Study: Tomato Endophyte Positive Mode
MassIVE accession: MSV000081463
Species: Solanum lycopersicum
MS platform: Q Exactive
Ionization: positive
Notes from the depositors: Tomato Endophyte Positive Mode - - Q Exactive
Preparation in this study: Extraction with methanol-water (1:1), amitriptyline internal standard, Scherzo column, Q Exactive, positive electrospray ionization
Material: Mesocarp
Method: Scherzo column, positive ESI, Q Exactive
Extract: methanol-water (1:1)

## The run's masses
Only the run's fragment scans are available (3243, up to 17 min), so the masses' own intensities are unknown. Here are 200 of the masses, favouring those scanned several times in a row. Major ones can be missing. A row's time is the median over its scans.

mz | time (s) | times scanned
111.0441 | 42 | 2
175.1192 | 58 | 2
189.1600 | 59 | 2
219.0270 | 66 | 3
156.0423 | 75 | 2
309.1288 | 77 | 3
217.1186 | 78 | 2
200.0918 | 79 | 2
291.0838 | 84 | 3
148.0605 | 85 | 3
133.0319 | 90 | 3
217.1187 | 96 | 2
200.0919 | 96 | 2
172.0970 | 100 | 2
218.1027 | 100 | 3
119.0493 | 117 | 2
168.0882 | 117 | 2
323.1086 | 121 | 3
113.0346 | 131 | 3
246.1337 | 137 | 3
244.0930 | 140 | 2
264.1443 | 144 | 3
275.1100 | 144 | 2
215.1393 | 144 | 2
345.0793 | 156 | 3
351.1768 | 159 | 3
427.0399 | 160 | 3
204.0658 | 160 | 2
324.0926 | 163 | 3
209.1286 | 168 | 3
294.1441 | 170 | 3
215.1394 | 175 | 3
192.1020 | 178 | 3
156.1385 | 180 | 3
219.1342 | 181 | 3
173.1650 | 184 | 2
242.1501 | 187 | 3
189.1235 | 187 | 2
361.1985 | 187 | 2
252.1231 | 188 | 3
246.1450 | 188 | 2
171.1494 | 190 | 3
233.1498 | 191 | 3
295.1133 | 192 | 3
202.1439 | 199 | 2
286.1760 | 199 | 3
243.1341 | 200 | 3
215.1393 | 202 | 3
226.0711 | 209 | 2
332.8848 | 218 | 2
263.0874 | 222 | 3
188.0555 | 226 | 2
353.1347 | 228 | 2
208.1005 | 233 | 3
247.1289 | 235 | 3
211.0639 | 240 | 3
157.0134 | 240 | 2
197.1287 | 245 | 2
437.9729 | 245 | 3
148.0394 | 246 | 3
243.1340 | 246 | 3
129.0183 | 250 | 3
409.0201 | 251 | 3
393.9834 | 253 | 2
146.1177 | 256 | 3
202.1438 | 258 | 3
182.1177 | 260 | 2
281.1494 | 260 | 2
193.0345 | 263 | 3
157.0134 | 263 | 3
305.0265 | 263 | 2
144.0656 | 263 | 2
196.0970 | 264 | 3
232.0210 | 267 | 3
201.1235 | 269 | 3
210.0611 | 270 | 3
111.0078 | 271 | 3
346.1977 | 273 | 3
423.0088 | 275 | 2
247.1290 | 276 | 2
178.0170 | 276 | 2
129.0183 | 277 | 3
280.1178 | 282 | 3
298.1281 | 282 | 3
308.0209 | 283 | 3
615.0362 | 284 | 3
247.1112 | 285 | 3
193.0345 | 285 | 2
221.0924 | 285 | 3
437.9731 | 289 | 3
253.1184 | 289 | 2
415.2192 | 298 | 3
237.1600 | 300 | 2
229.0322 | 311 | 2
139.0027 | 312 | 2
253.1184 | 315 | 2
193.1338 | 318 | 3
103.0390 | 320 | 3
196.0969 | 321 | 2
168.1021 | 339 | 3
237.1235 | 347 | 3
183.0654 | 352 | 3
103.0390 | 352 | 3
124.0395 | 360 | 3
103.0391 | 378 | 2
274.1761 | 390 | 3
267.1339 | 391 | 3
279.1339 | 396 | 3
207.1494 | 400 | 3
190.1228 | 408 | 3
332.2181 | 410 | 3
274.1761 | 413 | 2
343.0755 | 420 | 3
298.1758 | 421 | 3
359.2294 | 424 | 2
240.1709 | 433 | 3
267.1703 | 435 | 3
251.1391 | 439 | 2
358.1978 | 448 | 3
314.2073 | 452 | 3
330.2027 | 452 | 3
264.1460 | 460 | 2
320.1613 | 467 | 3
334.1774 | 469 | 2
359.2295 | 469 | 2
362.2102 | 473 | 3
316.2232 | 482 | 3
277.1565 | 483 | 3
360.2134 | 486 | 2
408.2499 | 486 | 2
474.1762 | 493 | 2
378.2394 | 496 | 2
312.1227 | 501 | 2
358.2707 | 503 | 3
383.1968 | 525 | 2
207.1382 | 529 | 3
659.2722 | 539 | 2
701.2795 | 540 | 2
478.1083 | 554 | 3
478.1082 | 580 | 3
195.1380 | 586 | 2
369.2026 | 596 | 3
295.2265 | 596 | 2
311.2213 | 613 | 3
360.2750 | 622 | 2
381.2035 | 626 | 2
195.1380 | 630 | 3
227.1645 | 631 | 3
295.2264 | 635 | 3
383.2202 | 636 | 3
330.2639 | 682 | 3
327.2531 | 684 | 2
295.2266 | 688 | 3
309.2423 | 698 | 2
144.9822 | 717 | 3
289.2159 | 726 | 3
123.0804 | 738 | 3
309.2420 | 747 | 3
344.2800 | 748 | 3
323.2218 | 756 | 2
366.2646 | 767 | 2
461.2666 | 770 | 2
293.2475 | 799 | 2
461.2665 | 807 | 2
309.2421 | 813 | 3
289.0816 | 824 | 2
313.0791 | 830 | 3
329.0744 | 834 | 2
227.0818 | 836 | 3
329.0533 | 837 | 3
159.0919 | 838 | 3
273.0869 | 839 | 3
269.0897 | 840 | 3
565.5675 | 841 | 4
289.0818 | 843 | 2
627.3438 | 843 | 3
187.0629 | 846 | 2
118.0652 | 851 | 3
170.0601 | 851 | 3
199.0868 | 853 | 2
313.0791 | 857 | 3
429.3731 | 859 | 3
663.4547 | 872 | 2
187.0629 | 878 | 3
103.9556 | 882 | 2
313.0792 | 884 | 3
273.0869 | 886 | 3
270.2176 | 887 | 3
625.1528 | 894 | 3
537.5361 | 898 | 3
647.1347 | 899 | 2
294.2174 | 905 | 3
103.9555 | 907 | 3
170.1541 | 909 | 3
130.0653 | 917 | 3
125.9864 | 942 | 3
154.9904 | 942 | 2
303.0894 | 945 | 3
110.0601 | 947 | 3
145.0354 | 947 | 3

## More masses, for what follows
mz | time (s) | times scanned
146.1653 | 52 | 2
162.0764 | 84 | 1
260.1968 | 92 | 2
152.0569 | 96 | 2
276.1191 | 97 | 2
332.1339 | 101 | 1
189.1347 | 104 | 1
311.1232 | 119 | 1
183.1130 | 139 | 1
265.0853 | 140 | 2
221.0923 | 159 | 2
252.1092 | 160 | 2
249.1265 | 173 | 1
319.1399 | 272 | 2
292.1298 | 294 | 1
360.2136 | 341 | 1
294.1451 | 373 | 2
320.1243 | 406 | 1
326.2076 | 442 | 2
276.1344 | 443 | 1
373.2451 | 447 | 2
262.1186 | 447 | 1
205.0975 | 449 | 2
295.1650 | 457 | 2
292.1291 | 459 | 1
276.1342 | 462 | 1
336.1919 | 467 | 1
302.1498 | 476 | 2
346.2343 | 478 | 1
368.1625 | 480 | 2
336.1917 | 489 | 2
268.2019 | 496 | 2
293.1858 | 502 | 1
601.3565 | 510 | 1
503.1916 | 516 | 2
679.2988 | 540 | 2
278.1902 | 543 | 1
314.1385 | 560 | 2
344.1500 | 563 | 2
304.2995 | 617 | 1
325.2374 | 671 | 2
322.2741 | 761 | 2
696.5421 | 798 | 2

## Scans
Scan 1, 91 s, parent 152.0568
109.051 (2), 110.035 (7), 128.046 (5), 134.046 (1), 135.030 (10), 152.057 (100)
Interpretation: [M+H]+ of guanine (C5H5N5O); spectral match. Nc1nc(=O)c2[nH]cnc2[nH]1.
Peak assignments:
  109.051 = C4H5N4+ (loss of HNCO)
  110.035 = C4H4N3O+ (loss of CH2N2)
  134.046 = C5H4N5+ (loss of H2O)
  135.030 = C5H3N4O+ (loss of NH3)
  152.057 = C5H6N5O+ precursor

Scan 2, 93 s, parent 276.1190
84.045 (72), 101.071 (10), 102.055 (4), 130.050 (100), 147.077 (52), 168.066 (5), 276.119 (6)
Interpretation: [M+H]+, C10H17N3O6, NC(=O)CCC(NC(=O)CCC(N)C(=O)O)C(=O)O, gamma-Glutamylglutamine [level 2] The isomer Glu-Gln (NC(=O)CCC(NC(=O)C(N)CCC(=O)O)C(=O)O) fits about as well.
Peak assignments:
  84.045 = C4H6NO+
  101.071 = C4H9N2O+
  102.055 = C4H8NO2+
  130.050 = C5H8NO3+
  147.077 = C5H11N2O3+
  168.066 = C8H10NO3+
  276.119 = C10H18N3O6+ precursor

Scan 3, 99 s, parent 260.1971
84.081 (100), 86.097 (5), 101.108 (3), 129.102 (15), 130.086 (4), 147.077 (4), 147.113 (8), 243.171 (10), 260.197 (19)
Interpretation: H-Lys-Leu-OH, C12H25N3O3, [M+H]+, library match (level 2). SMILES CC(C)CC(NC(=O)C(N)CCCCN)C(=O)O Ambiguous: Lysyl-Isoleucine (CCC(C)C(NC(=O)C(N)CCCCN)C(=O)O) fits too.
Peak assignments:
  84.081 = C5H10N+
  86.097 = C5H12N+
  101.108 = C5H13N2+
  129.102 = C6H13N2O+
  130.086 = C6H12NO2+
  147.077 = C5H11N2O3+
  147.113 = C6H15N2O2+
  243.171 = C12H23N2O3+ (loss of NH3)
  260.197 = C12H26N3O3+ precursor

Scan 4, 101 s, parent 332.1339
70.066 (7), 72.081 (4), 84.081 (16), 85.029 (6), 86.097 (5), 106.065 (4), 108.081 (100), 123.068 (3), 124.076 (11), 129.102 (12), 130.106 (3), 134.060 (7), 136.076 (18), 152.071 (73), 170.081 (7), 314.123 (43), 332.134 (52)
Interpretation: Tentatively Pyridoxine + O-Hex, Cc1ncc(COC2OC(CO)C(O)C(O)C2O)c(CO)c1O or a related isomer (C14H21NO8, [M+H]+). Class: Pyridines and derivatives.
Peak assignments:
  70.066 = C4H8N+
  84.081 = C5H10N+
  85.029 = C4H5O2+
  86.097 = C5H12N+
  108.081 = C7H10N+
  124.076 = C7H10NO+
  134.060 = C8H8NO+
  136.076 = C8H10NO+
  152.071 = C8H10NO2+
  170.081 = C8H12NO3+
  314.123 = C14H20NO7+ (loss of H2O)
  332.134 = C14H22NO8+ precursor
Ranked candidates for C14H21NO8 [M+H]+:
  Pyridoxine + O-Hex, Cc1ncc(COC2OC(CO)C(O)C(O)C2O)c(CO)c1O: 24%
  Cc1ncc(COCC2OC(O)C(O)C(O)C2O)c(CO)c1O: 6%
  Cc1ncc(COC2(CO)OC(CO)C(O)C2O)c(CO)c1O: 4%
  not listed: 66%

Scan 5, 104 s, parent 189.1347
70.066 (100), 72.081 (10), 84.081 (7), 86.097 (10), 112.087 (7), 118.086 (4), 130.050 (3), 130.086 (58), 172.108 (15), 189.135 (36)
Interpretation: Likely Arginine methyl ester, COC(=O)C(N)CCCN=C(N)N or a close isomer (C7H16N4O2, [M+H]+).
Peak assignments:
  70.066 = C4H8N+
  72.081 = C4H10N+
  84.081 = C5H10N+
  86.097 = C5H12N+
  112.087 = C5H10N3+ (loss of C2H7NO2)
  118.086 = C5H12NO2+ (loss of C2H5N3)
  130.086 = C6H12NO2+ (loss of CH5N3)
  172.108 = C7H14N3O2+ (loss of NH3)
  189.135 = C7H17N4O2+ precursor

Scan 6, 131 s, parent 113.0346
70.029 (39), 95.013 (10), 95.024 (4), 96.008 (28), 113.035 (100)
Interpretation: [M+H]+ of C4H4N2O2, probably Uracil, O=c1cc[nH]c(=O)[nH]1.
Peak assignments:
  70.029 = C3H4NO+ (loss of HNCO)
  95.024 = C4H3N2O+ (loss of H2O)
  96.008 = C4H2NO2+ (loss of NH3)
  113.035 = C4H5N2O2+ precursor
Ranked candidates for C4H4N2O2 [M+H]+:
  Uracil, O=c1cc[nH]c(=O)[nH]1: 80%
  not listed: 20%

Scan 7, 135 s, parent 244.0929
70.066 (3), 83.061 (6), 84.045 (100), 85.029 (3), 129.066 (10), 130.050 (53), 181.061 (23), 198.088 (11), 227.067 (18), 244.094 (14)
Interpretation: [M+H]+ of C9H13N3O5, probably gamma-Glutamyl-beta-cyanoalanine, N#CCC(NC(=O)CCC(N)C(=O)O)C(=O)O.
Peak assignments:
  83.061 = C4H7N2+
  84.045 = C4H6NO+
  129.066 = C5H9N2O2+
  130.050 = C5H8NO3+ (*C(=O)CCC(N)C(=O)O)
  181.061 = C8H9N2O3+ (loss of CH5NO2)
  198.088 = C8H12N3O3+ (loss of CH2O2)
  227.067 = C9H11N2O5+ (loss of NH3)
  244.094 = C9H14N3O5+ precursor
Ranked candidates for C9H13N3O5 [M+H]+:
  gamma-Glutamyl-beta-cyanoalanine, N#CCC(NC(=O)CCC(N)C(=O)O)C(=O)O: 74%
  not listed: 26%

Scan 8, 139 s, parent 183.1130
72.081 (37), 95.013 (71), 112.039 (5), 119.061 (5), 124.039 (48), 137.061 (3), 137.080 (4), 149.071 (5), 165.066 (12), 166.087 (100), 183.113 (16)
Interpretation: [M+H]+ of C9H14N2O2, probably N-(4-aminobutyl)furan-2-carboxamide, NCCCCNC(=O)c1ccco1.
Peak assignments:
  72.081 = C4H10N+ (*CCCCN)
  95.013 = C5H3O2+ (*C(=O)c1ccco1)
  112.039 = C5H6NO2+ (*NC(=O)c1ccco1)
  119.061 = C7H7N2+
  124.039 = C6H6NO2+ (*CNC(=O)c1ccco1)
  149.071 = C8H9N2O+
  166.087 = C9H12NO2+ (loss of NH3)
  183.113 = C9H15N2O2+ precursor
Ranked candidates for C9H14N2O2 [M+H]+:
  N-(4-aminobutyl)furan-2-carboxamide, NCCCCNC(=O)c1ccco1: 75%
  not listed: 25%

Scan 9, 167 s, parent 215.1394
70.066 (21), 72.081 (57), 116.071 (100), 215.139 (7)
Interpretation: Likely Valylproline, CC(C)C(N)C(=O)N1CCCC1C(=O)O or a close isomer (C10H18N2O3, [M+H]+).
Peak assignments:
  70.066 = C4H8N+
  72.081 = C4H10N+
  116.071 = C5H10NO2+ (loss of C5H9NO)
  215.139 = C10H19N2O3+ precursor

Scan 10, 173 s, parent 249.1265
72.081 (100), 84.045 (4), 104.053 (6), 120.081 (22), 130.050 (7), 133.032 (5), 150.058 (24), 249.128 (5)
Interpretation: [M+H]+ of C10H20N2O3S; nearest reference CSCCC(NC(=O)C(N)C(C)C)C(=O)O, or a close isomer.
Peak assignments:
  72.081 = C4H10N+
  84.045 = C4H6NO+
  104.053 = C4H10NS+
  130.050 = C5H8NO3+
  133.032 = C5H9O2S+
  150.058 = C5H12NO2S+ (loss of C5H9NO)
  249.128 = C10H21N2O3S+ precursor

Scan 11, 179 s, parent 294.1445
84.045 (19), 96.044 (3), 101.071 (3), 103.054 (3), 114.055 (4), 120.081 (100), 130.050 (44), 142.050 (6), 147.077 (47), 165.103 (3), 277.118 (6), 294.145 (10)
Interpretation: [M+H]+ of C14H19N3O4. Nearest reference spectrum Phe-Gln, NC(=O)CCC(NC(=O)C(N)Cc1ccccc1)C(=O)O; the fit is partial, so an isomer is as likely.
Peak assignments:
  84.045 = C4H6NO+
  101.071 = C4H9N2O+
  120.081 = C8H10N+
  130.050 = C5H8NO3+
  147.077 = C5H11N2O3+
  165.103 = C9H13N2O+
  277.118 = C14H17N2O4+ (loss of NH3)
  294.145 = C14H20N3O4+ precursor

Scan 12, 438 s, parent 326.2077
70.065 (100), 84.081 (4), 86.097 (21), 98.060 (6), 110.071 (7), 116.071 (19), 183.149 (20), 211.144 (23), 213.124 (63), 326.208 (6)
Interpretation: Tentatively Ile-Pro-Pro, CCC(C)C(N)C(=O)N1CCCC1C(=O)N1CCCC1C(=O)O or a related isomer (C16H27N3O4, [M+H]+).
Peak assignments:
  70.065 = C4H8N+
  86.097 = C5H12N+
  98.060 = C5H8NO+
  110.071 = C5H8N3+
  116.071 = C5H10NO2+
  183.149 = C10H19N2O+
  211.144 = C11H19N2O2+
  213.124 = C10H17N2O3+
  326.208 = C16H28N3O4+ precursor

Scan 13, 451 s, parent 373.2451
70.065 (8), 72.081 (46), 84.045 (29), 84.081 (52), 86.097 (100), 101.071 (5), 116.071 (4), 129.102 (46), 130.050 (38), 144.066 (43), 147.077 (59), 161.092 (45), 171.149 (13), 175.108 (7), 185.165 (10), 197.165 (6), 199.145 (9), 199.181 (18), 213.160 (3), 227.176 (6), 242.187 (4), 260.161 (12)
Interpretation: Tentatively Ile-Ile-Gln, CCC(C)C(N)C(=O)NC(C(=O)NC(CCC(N)=O)C(=O)O)C(C)CC or a related isomer (C17H32N4O5, [M+H]+).
Peak assignments:
  70.065 = C4H8N+
  72.081 = C4H10N+
  84.045 = C4H6NO+
  84.081 = C5H10N+
  86.097 = C5H12N+
  101.071 = C4H9N2O+
  129.102 = C6H13N2O+
  130.050 = C5H8NO3+
  144.066 = C6H10NO3+
  147.077 = C5H11N2O3+
  161.092 = C6H13N2O3+
  171.149 = C9H19N2O+
  175.108 = C7H15N2O3+
  185.165 = C10H21N2O+
  197.165 = C11H21N2O+
  199.145 = C10H19N2O2+
  199.181 = C11H23N2O+
  227.176 = C12H23N2O2+
  260.161 = C11H22N3O4+
Ranked candidates for C17H32N4O5 [M+H]+:
  Ile-Ile-Gln, CCC(C)C(N)C(=O)NC(C(=O)NC(CCC(N)=O)C(=O)O)C(C)CC: 16%
  Ile-Leu-Gln, CCC(C)C(N)C(=O)NC(CC(C)C)C(=O)NC(CCC(N)=O)C(=O)O: 5%
  Leu-Ile-Gln, CCC(C)C(NC(=O)C(N)CC(C)C)C(=O)NC(CCC(N)=O)C(=O)O: 4%
  Leu-Leu-Gln, CC(C)CC(N)C(=O)NC(CC(C)C)C(=O)NC(CCC(N)=O)C(=O)O: 4%
  not listed: 71%

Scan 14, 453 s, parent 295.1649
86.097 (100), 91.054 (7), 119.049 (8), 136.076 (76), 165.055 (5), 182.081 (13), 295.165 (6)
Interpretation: [M+H]+, C15H22N2O4, CCC(C)C(N)C(=O)NC(Cc1ccc(O)cc1)C(=O)O, Ile-Tyr [level 2] Regioisomers cannot be ruled out by MS2.
Peak assignments:
  86.097 = C5H12N+
  91.054 = C7H7+
  119.049 = C8H7O+
  136.076 = C8H10NO+
  165.055 = C9H9O3+
  182.081 = C9H12NO3+
  295.165 = C15H23N2O4+ precursor

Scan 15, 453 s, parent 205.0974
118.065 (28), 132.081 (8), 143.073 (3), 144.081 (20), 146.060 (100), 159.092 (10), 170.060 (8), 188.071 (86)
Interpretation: Putatively Tryptophan (C11H12N2O2, [M+H]+): NC(Cc1c[nH]c2ccccc12)C(=O)O.
Peak assignments:
  118.065 = C8H8N+ (*c1c[nH]c2ccccc12)
  132.081 = C9H10N+ (*Cc1c[nH]c2ccccc12)
  144.081 = C10H10N+ (loss of CH3NO2)
  146.060 = C9H8NO+ (loss of C2H5NO)
  159.092 = C10H11N2+ tryptophan immonium
  170.060 = C11H8NO+ (loss of H2O + NH3)
  188.071 = C11H10NO2+ (loss of NH3)

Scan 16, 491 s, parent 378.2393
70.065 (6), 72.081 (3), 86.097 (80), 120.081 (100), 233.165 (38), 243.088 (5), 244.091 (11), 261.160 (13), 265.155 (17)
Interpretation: Tentatively Ile-Phe-Val, CCC(C)C(N)C(=O)NC(Cc1ccccc1)C(=O)NC(C(=O)O)C(C)C or a related isomer (C20H31N3O4, [M+H]+).
Peak assignments:
  70.065 = C4H8N+
  86.097 = C5H12N+
  120.081 = C8H10N+
  233.165 = C14H21N2O+
  261.160 = C15H21N2O2+
  265.155 = C14H21N2O3+

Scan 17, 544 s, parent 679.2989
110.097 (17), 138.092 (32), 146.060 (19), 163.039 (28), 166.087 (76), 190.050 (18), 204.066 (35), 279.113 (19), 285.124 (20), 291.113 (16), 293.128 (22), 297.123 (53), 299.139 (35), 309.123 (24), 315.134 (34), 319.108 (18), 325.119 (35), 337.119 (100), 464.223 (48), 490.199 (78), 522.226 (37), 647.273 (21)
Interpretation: [M+H]+ of C35H42N4O10; best candidate, uncertain: Hv-NCC-1, COC(=O)C1C(=O)c2c([nH]c(Cc3[nH]c(C=O)c(C)c3CCO)c2C)C1c1[nH]c(CC2NC(=O)C(C(O)CO)=C2C)c(C)c1CCC(=O)O.
Peak assignments:
  110.097 = C7H12N+
  138.092 = C8H12NO+
  146.060 = C9H8NO+
  163.039 = C9H7O3+
  166.087 = C9H12NO2+
  190.050 = C10H8NO3+
  204.066 = C11H10NO3+
  279.113 = C17H15N2O2+
  285.124 = C16H17N2O3+
  291.113 = C18H15N2O2+
  293.128 = C18H17N2O2+
  297.123 = C17H17N2O3+
  299.139 = C17H19N2O3+
  309.123 = C18H17N2O3+
  315.134 = C17H19N2O4+
  319.108 = C19H15N2O3+
  325.119 = C18H17N2O4+
  337.119 = C19H17N2O4+
  490.199 = C27H28N3O6+
  647.273 = C34H39N4O9+ (loss of CH4O)
Ranked candidates for C35H42N4O10 [M+H]+:
  Hv-NCC-1, COC(=O)C1C(=O)c2c([nH]c(Cc3[nH]c(C=O)c(C)c3CCO)c2C)C1c1[nH]c(CC2NC(=O)C(C(O)CO)=C2C)c(C)c1CCC(=O)O: 58%
  not listed: 42%

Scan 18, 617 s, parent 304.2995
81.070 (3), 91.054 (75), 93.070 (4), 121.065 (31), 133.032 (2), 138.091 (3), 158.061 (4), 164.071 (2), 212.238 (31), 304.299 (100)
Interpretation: Likely Benzododecinium, CCCCCCCCCCCC[N+](C)(C)Cc1ccccc1 or a close isomer (C21H38N, [M]+).
Peak assignments:
  91.054 = C7H7+
  93.070 = C7H9+
  212.238 = C14H30N+ (loss of C7H8)
  304.299 = C21H38N+ precursor

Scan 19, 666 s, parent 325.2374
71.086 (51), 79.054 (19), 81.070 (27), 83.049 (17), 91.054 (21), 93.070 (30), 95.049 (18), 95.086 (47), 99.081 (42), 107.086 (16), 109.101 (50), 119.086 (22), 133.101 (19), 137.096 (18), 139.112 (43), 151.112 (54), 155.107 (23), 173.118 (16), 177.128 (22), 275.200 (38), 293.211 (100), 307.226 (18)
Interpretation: A weak lead: FA 18:3;O2 methyl ester, C19H32O4, [M+H]+.
Peak assignments:
  71.086 = C5H11+
  79.054 = C6H7+
  81.070 = C6H9+
  83.049 = C5H7O+
  91.054 = C7H7+
  93.070 = C7H9+
  95.049 = C6H7O+
  95.086 = C7H11+
  99.081 = C6H11O+
  107.086 = C8H11+
  109.101 = C8H13+
  119.086 = C9H11+
  133.101 = C10H13+
  137.096 = C9H13O+
  139.112 = C9H15O+
  151.112 = C10H15O+
  155.107 = C9H15O2+
  173.118 = C9H17O3+
  177.128 = C12H17O+
  275.200 = C18H27O2+
  293.211 = C18H29O3+ (loss of CH4O)
  307.226 = C19H31O3+ (loss of H2O)

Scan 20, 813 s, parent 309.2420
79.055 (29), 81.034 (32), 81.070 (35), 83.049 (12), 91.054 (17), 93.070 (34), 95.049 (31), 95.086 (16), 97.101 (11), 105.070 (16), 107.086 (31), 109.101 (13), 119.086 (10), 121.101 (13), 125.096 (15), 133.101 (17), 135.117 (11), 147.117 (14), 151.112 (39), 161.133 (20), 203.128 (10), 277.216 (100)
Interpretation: Likely the lipid FA 18:3;O methyl ester (C19H32O3, [M+H]+).
Peak assignments:
  79.055 = C6H7+
  81.034 = C5H5O+
  81.070 = C6H9+
  83.049 = C5H7O+
  91.054 = C7H7+
  93.070 = C7H9+
  95.049 = C6H7O+
  95.086 = C7H11+
  97.101 = C7H13+
  105.070 = C8H9+
  107.086 = C8H11+
  109.101 = C8H13+
  119.086 = C9H11+
  121.101 = C9H13+
  125.096 = C8H13O+
  133.101 = C10H13+
  135.117 = C10H15+
  147.117 = C11H15+
  151.112 = C10H15O+
  161.133 = C12H17+
  277.216 = C18H29O2+ (loss of CH4O)

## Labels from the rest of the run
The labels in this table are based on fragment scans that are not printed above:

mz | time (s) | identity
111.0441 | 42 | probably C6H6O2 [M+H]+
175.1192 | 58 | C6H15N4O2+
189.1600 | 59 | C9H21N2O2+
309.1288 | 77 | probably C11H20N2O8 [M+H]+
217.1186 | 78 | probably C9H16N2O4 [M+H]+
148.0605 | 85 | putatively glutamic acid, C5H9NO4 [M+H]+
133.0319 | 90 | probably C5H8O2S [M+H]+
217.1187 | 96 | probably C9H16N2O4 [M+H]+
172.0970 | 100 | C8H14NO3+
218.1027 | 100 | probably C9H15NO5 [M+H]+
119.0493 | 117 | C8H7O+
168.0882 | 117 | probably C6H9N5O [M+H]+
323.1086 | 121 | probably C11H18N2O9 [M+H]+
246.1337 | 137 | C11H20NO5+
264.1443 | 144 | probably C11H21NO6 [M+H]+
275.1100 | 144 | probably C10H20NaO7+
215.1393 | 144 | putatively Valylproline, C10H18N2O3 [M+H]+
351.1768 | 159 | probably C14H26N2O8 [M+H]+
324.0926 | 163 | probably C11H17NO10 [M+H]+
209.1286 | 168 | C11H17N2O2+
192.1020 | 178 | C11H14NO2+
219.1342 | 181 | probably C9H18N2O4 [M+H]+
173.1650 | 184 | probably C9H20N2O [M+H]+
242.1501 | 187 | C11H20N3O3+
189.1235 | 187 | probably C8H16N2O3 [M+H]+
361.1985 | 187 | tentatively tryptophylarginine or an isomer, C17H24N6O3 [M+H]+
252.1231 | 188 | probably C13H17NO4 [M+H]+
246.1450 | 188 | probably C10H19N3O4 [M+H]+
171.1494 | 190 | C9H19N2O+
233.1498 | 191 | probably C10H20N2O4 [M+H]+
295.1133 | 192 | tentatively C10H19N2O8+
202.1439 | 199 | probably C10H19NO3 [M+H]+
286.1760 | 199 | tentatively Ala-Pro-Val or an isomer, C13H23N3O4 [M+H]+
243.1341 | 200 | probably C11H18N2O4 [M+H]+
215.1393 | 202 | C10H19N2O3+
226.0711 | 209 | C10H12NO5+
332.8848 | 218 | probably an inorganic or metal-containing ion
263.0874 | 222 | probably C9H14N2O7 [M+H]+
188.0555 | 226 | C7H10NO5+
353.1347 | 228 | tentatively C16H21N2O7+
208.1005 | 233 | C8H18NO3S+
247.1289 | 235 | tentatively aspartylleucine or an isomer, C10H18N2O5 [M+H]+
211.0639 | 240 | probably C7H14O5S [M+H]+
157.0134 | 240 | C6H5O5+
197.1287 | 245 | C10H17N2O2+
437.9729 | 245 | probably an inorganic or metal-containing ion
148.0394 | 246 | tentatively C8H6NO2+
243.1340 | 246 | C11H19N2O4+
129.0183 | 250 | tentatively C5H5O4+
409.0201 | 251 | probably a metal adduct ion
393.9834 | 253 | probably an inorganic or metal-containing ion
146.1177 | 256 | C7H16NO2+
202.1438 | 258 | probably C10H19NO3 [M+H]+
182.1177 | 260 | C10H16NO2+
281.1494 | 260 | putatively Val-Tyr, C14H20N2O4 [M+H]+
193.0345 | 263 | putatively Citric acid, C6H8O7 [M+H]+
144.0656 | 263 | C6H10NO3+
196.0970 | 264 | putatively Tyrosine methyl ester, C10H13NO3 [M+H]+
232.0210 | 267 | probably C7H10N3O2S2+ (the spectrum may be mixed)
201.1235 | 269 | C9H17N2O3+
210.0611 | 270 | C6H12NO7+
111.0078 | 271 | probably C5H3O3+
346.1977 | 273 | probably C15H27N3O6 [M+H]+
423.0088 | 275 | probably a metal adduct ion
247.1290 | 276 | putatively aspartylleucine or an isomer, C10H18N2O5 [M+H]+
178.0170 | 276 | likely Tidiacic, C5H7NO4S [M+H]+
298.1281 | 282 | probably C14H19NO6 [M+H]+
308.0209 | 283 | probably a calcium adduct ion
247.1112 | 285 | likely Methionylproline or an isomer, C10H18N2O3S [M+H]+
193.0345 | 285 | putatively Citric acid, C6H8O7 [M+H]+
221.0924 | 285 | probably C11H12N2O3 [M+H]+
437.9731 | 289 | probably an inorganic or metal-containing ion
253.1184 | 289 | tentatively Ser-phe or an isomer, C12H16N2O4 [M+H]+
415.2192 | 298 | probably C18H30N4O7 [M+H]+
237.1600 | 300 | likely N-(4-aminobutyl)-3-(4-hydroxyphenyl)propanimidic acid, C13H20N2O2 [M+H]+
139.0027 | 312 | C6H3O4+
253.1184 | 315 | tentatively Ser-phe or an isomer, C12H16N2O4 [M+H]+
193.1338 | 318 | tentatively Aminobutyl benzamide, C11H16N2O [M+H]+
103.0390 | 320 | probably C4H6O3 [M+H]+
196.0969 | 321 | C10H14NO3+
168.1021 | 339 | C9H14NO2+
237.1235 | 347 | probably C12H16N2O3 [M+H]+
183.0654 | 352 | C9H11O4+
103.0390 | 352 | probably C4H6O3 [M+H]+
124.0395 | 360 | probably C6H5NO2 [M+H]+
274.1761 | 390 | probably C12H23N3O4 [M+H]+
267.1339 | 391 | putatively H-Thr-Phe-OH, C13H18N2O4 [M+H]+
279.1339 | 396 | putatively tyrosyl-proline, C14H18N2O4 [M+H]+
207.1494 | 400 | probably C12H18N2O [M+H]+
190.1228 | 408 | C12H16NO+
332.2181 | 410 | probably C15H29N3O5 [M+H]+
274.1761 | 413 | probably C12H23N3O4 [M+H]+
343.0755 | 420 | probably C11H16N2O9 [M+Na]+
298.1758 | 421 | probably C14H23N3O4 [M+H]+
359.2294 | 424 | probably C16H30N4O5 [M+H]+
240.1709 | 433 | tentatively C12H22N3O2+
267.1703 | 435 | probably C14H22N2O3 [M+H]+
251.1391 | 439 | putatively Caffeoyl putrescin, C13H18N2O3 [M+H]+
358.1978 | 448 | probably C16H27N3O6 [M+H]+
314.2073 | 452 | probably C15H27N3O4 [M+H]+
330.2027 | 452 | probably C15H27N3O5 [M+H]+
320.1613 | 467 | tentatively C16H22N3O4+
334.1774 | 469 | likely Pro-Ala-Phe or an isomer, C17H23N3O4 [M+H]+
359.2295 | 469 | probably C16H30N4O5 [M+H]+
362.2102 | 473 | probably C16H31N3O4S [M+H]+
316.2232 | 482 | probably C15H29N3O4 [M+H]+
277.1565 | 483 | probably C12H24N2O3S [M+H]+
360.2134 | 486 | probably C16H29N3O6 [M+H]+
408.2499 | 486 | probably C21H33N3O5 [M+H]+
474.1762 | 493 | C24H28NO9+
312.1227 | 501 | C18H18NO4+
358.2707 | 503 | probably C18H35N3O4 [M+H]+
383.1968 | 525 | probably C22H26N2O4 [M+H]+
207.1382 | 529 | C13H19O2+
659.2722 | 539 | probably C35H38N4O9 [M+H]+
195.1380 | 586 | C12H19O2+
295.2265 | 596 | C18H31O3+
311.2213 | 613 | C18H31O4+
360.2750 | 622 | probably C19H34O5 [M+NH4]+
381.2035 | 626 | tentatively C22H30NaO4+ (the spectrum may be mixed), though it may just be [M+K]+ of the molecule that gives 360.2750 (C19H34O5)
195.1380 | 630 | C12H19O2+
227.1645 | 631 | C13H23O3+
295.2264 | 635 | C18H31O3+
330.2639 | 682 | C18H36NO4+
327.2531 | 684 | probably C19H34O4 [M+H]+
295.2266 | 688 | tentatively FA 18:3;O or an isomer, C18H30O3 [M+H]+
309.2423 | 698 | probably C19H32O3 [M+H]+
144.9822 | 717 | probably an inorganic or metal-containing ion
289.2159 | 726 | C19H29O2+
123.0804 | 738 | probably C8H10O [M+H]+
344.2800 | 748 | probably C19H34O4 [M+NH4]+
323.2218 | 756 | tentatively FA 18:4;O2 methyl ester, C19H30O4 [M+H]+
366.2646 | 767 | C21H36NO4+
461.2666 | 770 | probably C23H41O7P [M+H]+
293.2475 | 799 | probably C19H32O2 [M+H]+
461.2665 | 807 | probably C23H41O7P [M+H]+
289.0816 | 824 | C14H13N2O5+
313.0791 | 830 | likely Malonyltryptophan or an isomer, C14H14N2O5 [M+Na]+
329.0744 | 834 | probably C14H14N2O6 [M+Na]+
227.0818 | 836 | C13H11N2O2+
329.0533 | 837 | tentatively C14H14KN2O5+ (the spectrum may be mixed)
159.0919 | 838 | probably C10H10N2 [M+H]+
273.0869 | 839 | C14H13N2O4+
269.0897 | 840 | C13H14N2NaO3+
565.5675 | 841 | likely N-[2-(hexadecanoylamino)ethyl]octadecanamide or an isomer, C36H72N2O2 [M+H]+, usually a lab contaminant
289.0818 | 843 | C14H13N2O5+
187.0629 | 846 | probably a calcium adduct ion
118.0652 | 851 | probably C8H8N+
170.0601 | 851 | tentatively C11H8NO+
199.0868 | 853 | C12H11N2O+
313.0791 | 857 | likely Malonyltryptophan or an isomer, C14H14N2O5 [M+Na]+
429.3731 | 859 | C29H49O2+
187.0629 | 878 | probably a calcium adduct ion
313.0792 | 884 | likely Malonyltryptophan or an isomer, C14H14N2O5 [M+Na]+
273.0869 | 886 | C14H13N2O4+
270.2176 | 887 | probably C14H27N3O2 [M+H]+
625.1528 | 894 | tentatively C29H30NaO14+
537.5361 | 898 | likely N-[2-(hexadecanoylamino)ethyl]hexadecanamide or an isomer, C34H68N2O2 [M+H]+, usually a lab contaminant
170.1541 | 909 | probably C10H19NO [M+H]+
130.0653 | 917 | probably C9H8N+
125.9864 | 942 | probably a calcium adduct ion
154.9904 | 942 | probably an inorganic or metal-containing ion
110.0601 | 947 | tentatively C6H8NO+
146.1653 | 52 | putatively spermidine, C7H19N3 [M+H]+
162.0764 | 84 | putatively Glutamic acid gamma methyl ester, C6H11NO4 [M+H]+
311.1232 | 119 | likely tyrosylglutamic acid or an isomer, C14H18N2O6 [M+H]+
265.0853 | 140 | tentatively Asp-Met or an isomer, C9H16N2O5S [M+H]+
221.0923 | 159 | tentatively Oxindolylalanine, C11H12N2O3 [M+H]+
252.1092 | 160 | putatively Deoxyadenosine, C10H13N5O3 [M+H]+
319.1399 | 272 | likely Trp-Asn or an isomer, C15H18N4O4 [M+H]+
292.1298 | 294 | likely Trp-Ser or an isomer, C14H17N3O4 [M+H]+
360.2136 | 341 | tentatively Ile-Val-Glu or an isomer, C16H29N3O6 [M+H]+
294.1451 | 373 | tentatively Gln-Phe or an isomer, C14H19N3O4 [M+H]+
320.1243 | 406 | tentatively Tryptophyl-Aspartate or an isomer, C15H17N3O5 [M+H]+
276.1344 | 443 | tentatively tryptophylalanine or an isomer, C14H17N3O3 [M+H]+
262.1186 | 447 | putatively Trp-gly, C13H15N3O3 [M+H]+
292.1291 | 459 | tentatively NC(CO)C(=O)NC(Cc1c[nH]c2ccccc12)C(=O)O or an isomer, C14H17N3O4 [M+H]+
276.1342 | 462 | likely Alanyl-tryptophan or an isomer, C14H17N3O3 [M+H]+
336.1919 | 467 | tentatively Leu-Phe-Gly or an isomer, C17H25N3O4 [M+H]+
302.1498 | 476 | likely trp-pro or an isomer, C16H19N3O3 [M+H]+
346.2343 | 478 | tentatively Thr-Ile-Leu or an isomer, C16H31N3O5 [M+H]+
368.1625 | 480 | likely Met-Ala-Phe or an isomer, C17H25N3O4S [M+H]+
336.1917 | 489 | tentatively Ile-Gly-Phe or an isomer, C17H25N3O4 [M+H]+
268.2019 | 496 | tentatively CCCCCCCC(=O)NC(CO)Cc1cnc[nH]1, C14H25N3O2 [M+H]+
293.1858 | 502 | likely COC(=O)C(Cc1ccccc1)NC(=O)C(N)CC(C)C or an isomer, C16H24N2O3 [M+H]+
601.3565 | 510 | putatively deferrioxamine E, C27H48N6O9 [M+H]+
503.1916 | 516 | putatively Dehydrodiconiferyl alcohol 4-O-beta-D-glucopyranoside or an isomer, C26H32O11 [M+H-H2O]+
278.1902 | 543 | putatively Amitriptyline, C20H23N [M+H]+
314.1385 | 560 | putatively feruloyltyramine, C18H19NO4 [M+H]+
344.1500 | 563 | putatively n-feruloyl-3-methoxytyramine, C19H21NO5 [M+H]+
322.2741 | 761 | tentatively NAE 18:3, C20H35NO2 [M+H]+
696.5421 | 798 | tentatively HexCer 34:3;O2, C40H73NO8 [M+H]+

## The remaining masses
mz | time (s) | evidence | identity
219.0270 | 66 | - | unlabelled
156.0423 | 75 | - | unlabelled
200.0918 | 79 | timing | probably [M+H-NH3]+ of the molecule that gives 217.1186 (C9H16N2O4)
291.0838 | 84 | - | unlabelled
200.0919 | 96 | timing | probably [M+H-NH3]+ of the molecule that gives 217.1187 (C9H16N2O4)
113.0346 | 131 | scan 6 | likely Uracil, C4H4N2O2 [M+H]+
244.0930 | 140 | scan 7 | likely gamma-Glutamyl-beta-cyanoalanine, C9H13N3O5 [M+H]+
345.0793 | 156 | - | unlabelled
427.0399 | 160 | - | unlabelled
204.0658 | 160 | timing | probably [M+H-NH3]+ of the molecule that gives 221.0923 (tentatively Oxindolylalanine)
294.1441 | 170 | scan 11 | tentatively Phe-Gln or an isomer, C14H19N3O4 [M+H]+
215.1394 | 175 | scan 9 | likely Valylproline or an isomer, C10H18N2O3 [M+H]+
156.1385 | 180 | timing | probably [M+H-NH3]+ of the molecule that gives 173.1650 (C9H20N2O)
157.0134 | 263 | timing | probably [M+H-2H2O]+ of the molecule that gives 193.0345 (putatively Citric acid)
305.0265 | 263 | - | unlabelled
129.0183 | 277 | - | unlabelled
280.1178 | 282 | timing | probably [M+H-H2O]+ of the molecule that gives 298.1281 (C14H19NO6)
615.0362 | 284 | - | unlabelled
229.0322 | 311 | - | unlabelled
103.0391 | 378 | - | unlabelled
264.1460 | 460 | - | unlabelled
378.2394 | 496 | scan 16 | tentatively Ile-Phe-Val or an isomer, C20H31N3O4 [M+H]+
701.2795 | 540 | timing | probably [M+Na]+ of the molecule that gives 679.2988 (tentatively Hv-NCC-1)
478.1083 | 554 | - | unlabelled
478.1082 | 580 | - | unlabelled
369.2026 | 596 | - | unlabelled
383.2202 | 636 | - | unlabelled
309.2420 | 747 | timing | probably [M+H-H2O]+ of the molecule that gives 344.2800 (C19H34O4)
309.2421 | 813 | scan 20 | likely FA 18:3;O methyl ester, C19H32O3 [M+H]+
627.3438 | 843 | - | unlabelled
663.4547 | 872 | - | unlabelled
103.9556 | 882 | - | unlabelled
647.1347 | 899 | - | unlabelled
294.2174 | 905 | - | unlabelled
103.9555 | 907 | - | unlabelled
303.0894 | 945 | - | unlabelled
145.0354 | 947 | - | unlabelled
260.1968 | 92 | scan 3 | putatively H-Lys-Leu-OH or an isomer, C12H25N3O3 [M+H]+
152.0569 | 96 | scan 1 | putatively guanine, C5H5N5O [M+H]+
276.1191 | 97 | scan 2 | putatively gamma-Glutamylglutamine or an isomer, C10H17N3O6 [M+H]+
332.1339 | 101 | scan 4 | tentatively Pyridoxine + O-Hex or an isomer, C14H21NO8 [M+H]+
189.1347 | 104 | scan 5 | likely Arginine methyl ester or an isomer, C7H16N4O2 [M+H]+
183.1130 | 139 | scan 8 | likely N-(4-aminobutyl)furan-2-carboxamide, C9H14N2O2 [M+H]+
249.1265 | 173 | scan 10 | tentatively CSCCC(NC(=O)C(N)C(C)C)C(=O)O or an isomer, C10H20N2O3S [M+H]+
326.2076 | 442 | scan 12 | tentatively Ile-Pro-Pro or an isomer, C16H27N3O4 [M+H]+
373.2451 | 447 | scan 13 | tentatively Ile-Ile-Gln or an isomer, C17H32N4O5 [M+H]+
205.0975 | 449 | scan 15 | putatively Tryptophan, C11H12N2O2 [M+H]+
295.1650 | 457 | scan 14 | putatively Ile-Tyr or an isomer, C15H22N2O4 [M+H]+
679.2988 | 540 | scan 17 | tentatively Hv-NCC-1, C35H42N4O10 [M+H]+
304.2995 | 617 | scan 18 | likely Benzododecinium or an isomer, C21H38N [M]+, usually a lab contaminant
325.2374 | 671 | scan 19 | tentatively FA 18:3;O2 methyl ester, C19H32O4 [M+H]+

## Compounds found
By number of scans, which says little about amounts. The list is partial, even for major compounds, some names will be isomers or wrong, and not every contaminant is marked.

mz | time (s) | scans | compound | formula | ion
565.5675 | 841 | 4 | likely N-[2-(hexadecanoylamino)ethyl]octadecanamide or an isomer, usually a lab contaminant | C36H72N2O2 | [M+H]+
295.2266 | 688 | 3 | tentatively FA 18:3;O or an isomer | C18H30O3 | [M+H]+
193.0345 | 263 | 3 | putatively Citric acid | C6H8O7 | [M+H]+
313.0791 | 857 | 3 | likely Malonyltryptophan or an isomer | C14H14N2O5 | [M+Na]+
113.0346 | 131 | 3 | likely Uracil | C4H4N2O2 | [M+H]+
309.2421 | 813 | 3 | likely FA 18:3;O methyl ester | C19H32O3 | [M+H]+
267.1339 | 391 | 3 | putatively H-Thr-Phe-OH | C13H18N2O4 | [M+H]+
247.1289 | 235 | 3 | tentatively aspartylleucine or an isomer | C10H18N2O5 | [M+H]+
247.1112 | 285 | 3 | likely Methionylproline or an isomer | C10H18N2O3S | [M+H]+
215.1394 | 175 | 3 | likely Valylproline or an isomer | C10H18N2O3 | [M+H]+
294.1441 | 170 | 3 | tentatively Phe-Gln or an isomer | C14H19N3O4 | [M+H]+
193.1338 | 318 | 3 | tentatively Aminobutyl benzamide | C11H16N2O | [M+H]+
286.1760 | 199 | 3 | tentatively Ala-Pro-Val or an isomer | C13H23N3O4 | [M+H]+
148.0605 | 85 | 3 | putatively glutamic acid | C5H9NO4 | [M+H]+
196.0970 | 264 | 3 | putatively Tyrosine methyl ester | C10H13NO3 | [M+H]+
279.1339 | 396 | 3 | putatively tyrosyl-proline | C14H18N2O4 | [M+H]+
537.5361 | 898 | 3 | likely N-[2-(hexadecanoylamino)ethyl]hexadecanamide or an isomer, usually a lab contaminant | C34H68N2O2 | [M+H]+
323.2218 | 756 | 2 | tentatively FA 18:4;O2 methyl ester | C19H30O4 | [M+H]+
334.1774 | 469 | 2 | likely Pro-Ala-Phe or an isomer | C17H23N3O4 | [M+H]+
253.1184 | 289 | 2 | tentatively Ser-phe or an isomer | C12H16N2O4 | [M+H]+
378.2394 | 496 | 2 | tentatively Ile-Phe-Val or an isomer | C20H31N3O4 | [M+H]+
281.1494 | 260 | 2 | putatively Val-Tyr | C14H20N2O4 | [M+H]+
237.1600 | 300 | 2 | likely N-(4-aminobutyl)-3-(4-hydroxyphenyl)propanimidic acid | C13H20N2O2 | [M+H]+
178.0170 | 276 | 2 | likely Tidiacic | C5H7NO4S | [M+H]+
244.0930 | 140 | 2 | likely gamma-Glutamyl-beta-cyanoalanine | C9H13N3O5 | [M+H]+
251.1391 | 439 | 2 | putatively Caffeoyl putrescin | C13H18N2O3 | [M+H]+
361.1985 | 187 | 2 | tentatively tryptophylarginine or an isomer | C17H24N6O3 | [M+H]+
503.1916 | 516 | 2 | putatively Dehydrodiconiferyl alcohol 4-O-beta-D-glucopyranoside or an isomer | C26H32O11 | [M+H-H2O]+
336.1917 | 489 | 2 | tentatively Ile-Gly-Phe or an isomer | C17H25N3O4 | [M+H]+
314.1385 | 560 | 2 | putatively feruloyltyramine | C18H19NO4 | [M+H]+
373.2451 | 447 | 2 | tentatively Ile-Ile-Gln or an isomer | C17H32N4O5 | [M+H]+
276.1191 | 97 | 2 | putatively gamma-Glutamylglutamine or an isomer | C10H17N3O6 | [M+H]+
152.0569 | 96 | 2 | putatively guanine | C5H5N5O | [M+H]+
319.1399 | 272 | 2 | likely Trp-Asn or an isomer | C15H18N4O4 | [M+H]+
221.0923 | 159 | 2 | tentatively Oxindolylalanine | C11H12N2O3 | [M+H]+
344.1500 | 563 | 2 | putatively n-feruloyl-3-methoxytyramine | C19H21NO5 | [M+H]+
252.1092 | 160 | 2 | putatively Deoxyadenosine | C10H13N5O3 | [M+H]+
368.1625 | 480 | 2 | likely Met-Ala-Phe or an isomer | C17H25N3O4S | [M+H]+
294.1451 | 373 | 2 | tentatively Gln-Phe or an isomer | C14H19N3O4 | [M+H]+
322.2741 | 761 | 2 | tentatively NAE 18:3 | C20H35NO2 | [M+H]+
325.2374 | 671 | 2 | tentatively FA 18:3;O2 methyl ester | C19H32O4 | [M+H]+
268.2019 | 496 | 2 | tentatively CCCCCCCC(=O)NC(CO)Cc1cnc[nH]1 | C14H25N3O2 | [M+H]+
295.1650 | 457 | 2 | putatively Ile-Tyr or an isomer | C15H22N2O4 | [M+H]+
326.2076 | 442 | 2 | tentatively Ile-Pro-Pro or an isomer | C16H27N3O4 | [M+H]+
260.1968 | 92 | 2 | putatively H-Lys-Leu-OH or an isomer | C12H25N3O3 | [M+H]+
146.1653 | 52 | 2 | putatively spermidine | C7H19N3 | [M+H]+
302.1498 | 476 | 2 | likely trp-pro or an isomer | C16H19N3O3 | [M+H]+
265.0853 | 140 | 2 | tentatively Asp-Met or an isomer | C9H16N2O5S | [M+H]+
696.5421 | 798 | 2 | tentatively HexCer 34:3;O2 | C40H73NO8 | [M+H]+
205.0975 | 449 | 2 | putatively Tryptophan | C11H12N2O2 | [M+H]+
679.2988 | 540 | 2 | tentatively Hv-NCC-1 | C35H42N4O10 | [M+H]+
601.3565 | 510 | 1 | putatively deferrioxamine E | C27H48N6O9 | [M+H]+
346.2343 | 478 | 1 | tentatively Thr-Ile-Leu or an isomer | C16H31N3O5 | [M+H]+
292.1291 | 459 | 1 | tentatively NC(CO)C(=O)NC(Cc1c[nH]c2ccccc12)C(=O)O or an isomer | C14H17N3O4 | [M+H]+
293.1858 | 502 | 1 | likely COC(=O)C(Cc1ccccc1)NC(=O)C(N)CC(C)C or an isomer | C16H24N2O3 | [M+H]+
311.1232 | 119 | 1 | likely tyrosylglutamic acid or an isomer | C14H18N2O6 | [M+H]+
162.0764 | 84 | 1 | putatively Glutamic acid gamma methyl ester | C6H11NO4 | [M+H]+
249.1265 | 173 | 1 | tentatively CSCCC(NC(=O)C(N)C(C)C)C(=O)O or an isomer | C10H20N2O3S | [M+H]+
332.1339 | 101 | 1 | tentatively Pyridoxine + O-Hex or an isomer | C14H21NO8 | [M+H]+
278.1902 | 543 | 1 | putatively Amitriptyline | C20H23N | [M+H]+
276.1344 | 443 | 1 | tentatively tryptophylalanine or an isomer | C14H17N3O3 | [M+H]+
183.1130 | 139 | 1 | likely N-(4-aminobutyl)furan-2-carboxamide | C9H14N2O2 | [M+H]+
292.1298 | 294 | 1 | likely Trp-Ser or an isomer | C14H17N3O4 | [M+H]+
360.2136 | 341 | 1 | tentatively Ile-Val-Glu or an isomer | C16H29N3O6 | [M+H]+
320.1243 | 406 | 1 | tentatively Tryptophyl-Aspartate or an isomer | C15H17N3O5 | [M+H]+
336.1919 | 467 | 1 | tentatively Leu-Phe-Gly or an isomer | C17H25N3O4 | [M+H]+
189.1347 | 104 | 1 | likely Arginine methyl ester or an isomer | C7H16N4O2 | [M+H]+
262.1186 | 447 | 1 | putatively Trp-gly | C13H15N3O3 | [M+H]+
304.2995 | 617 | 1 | likely Benzododecinium or an isomer, usually a lab contaminant | C21H38N | [M]+
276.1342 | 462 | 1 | likely Alanyl-tryptophan or an isomer | C14H17N3O3 | [M+H]+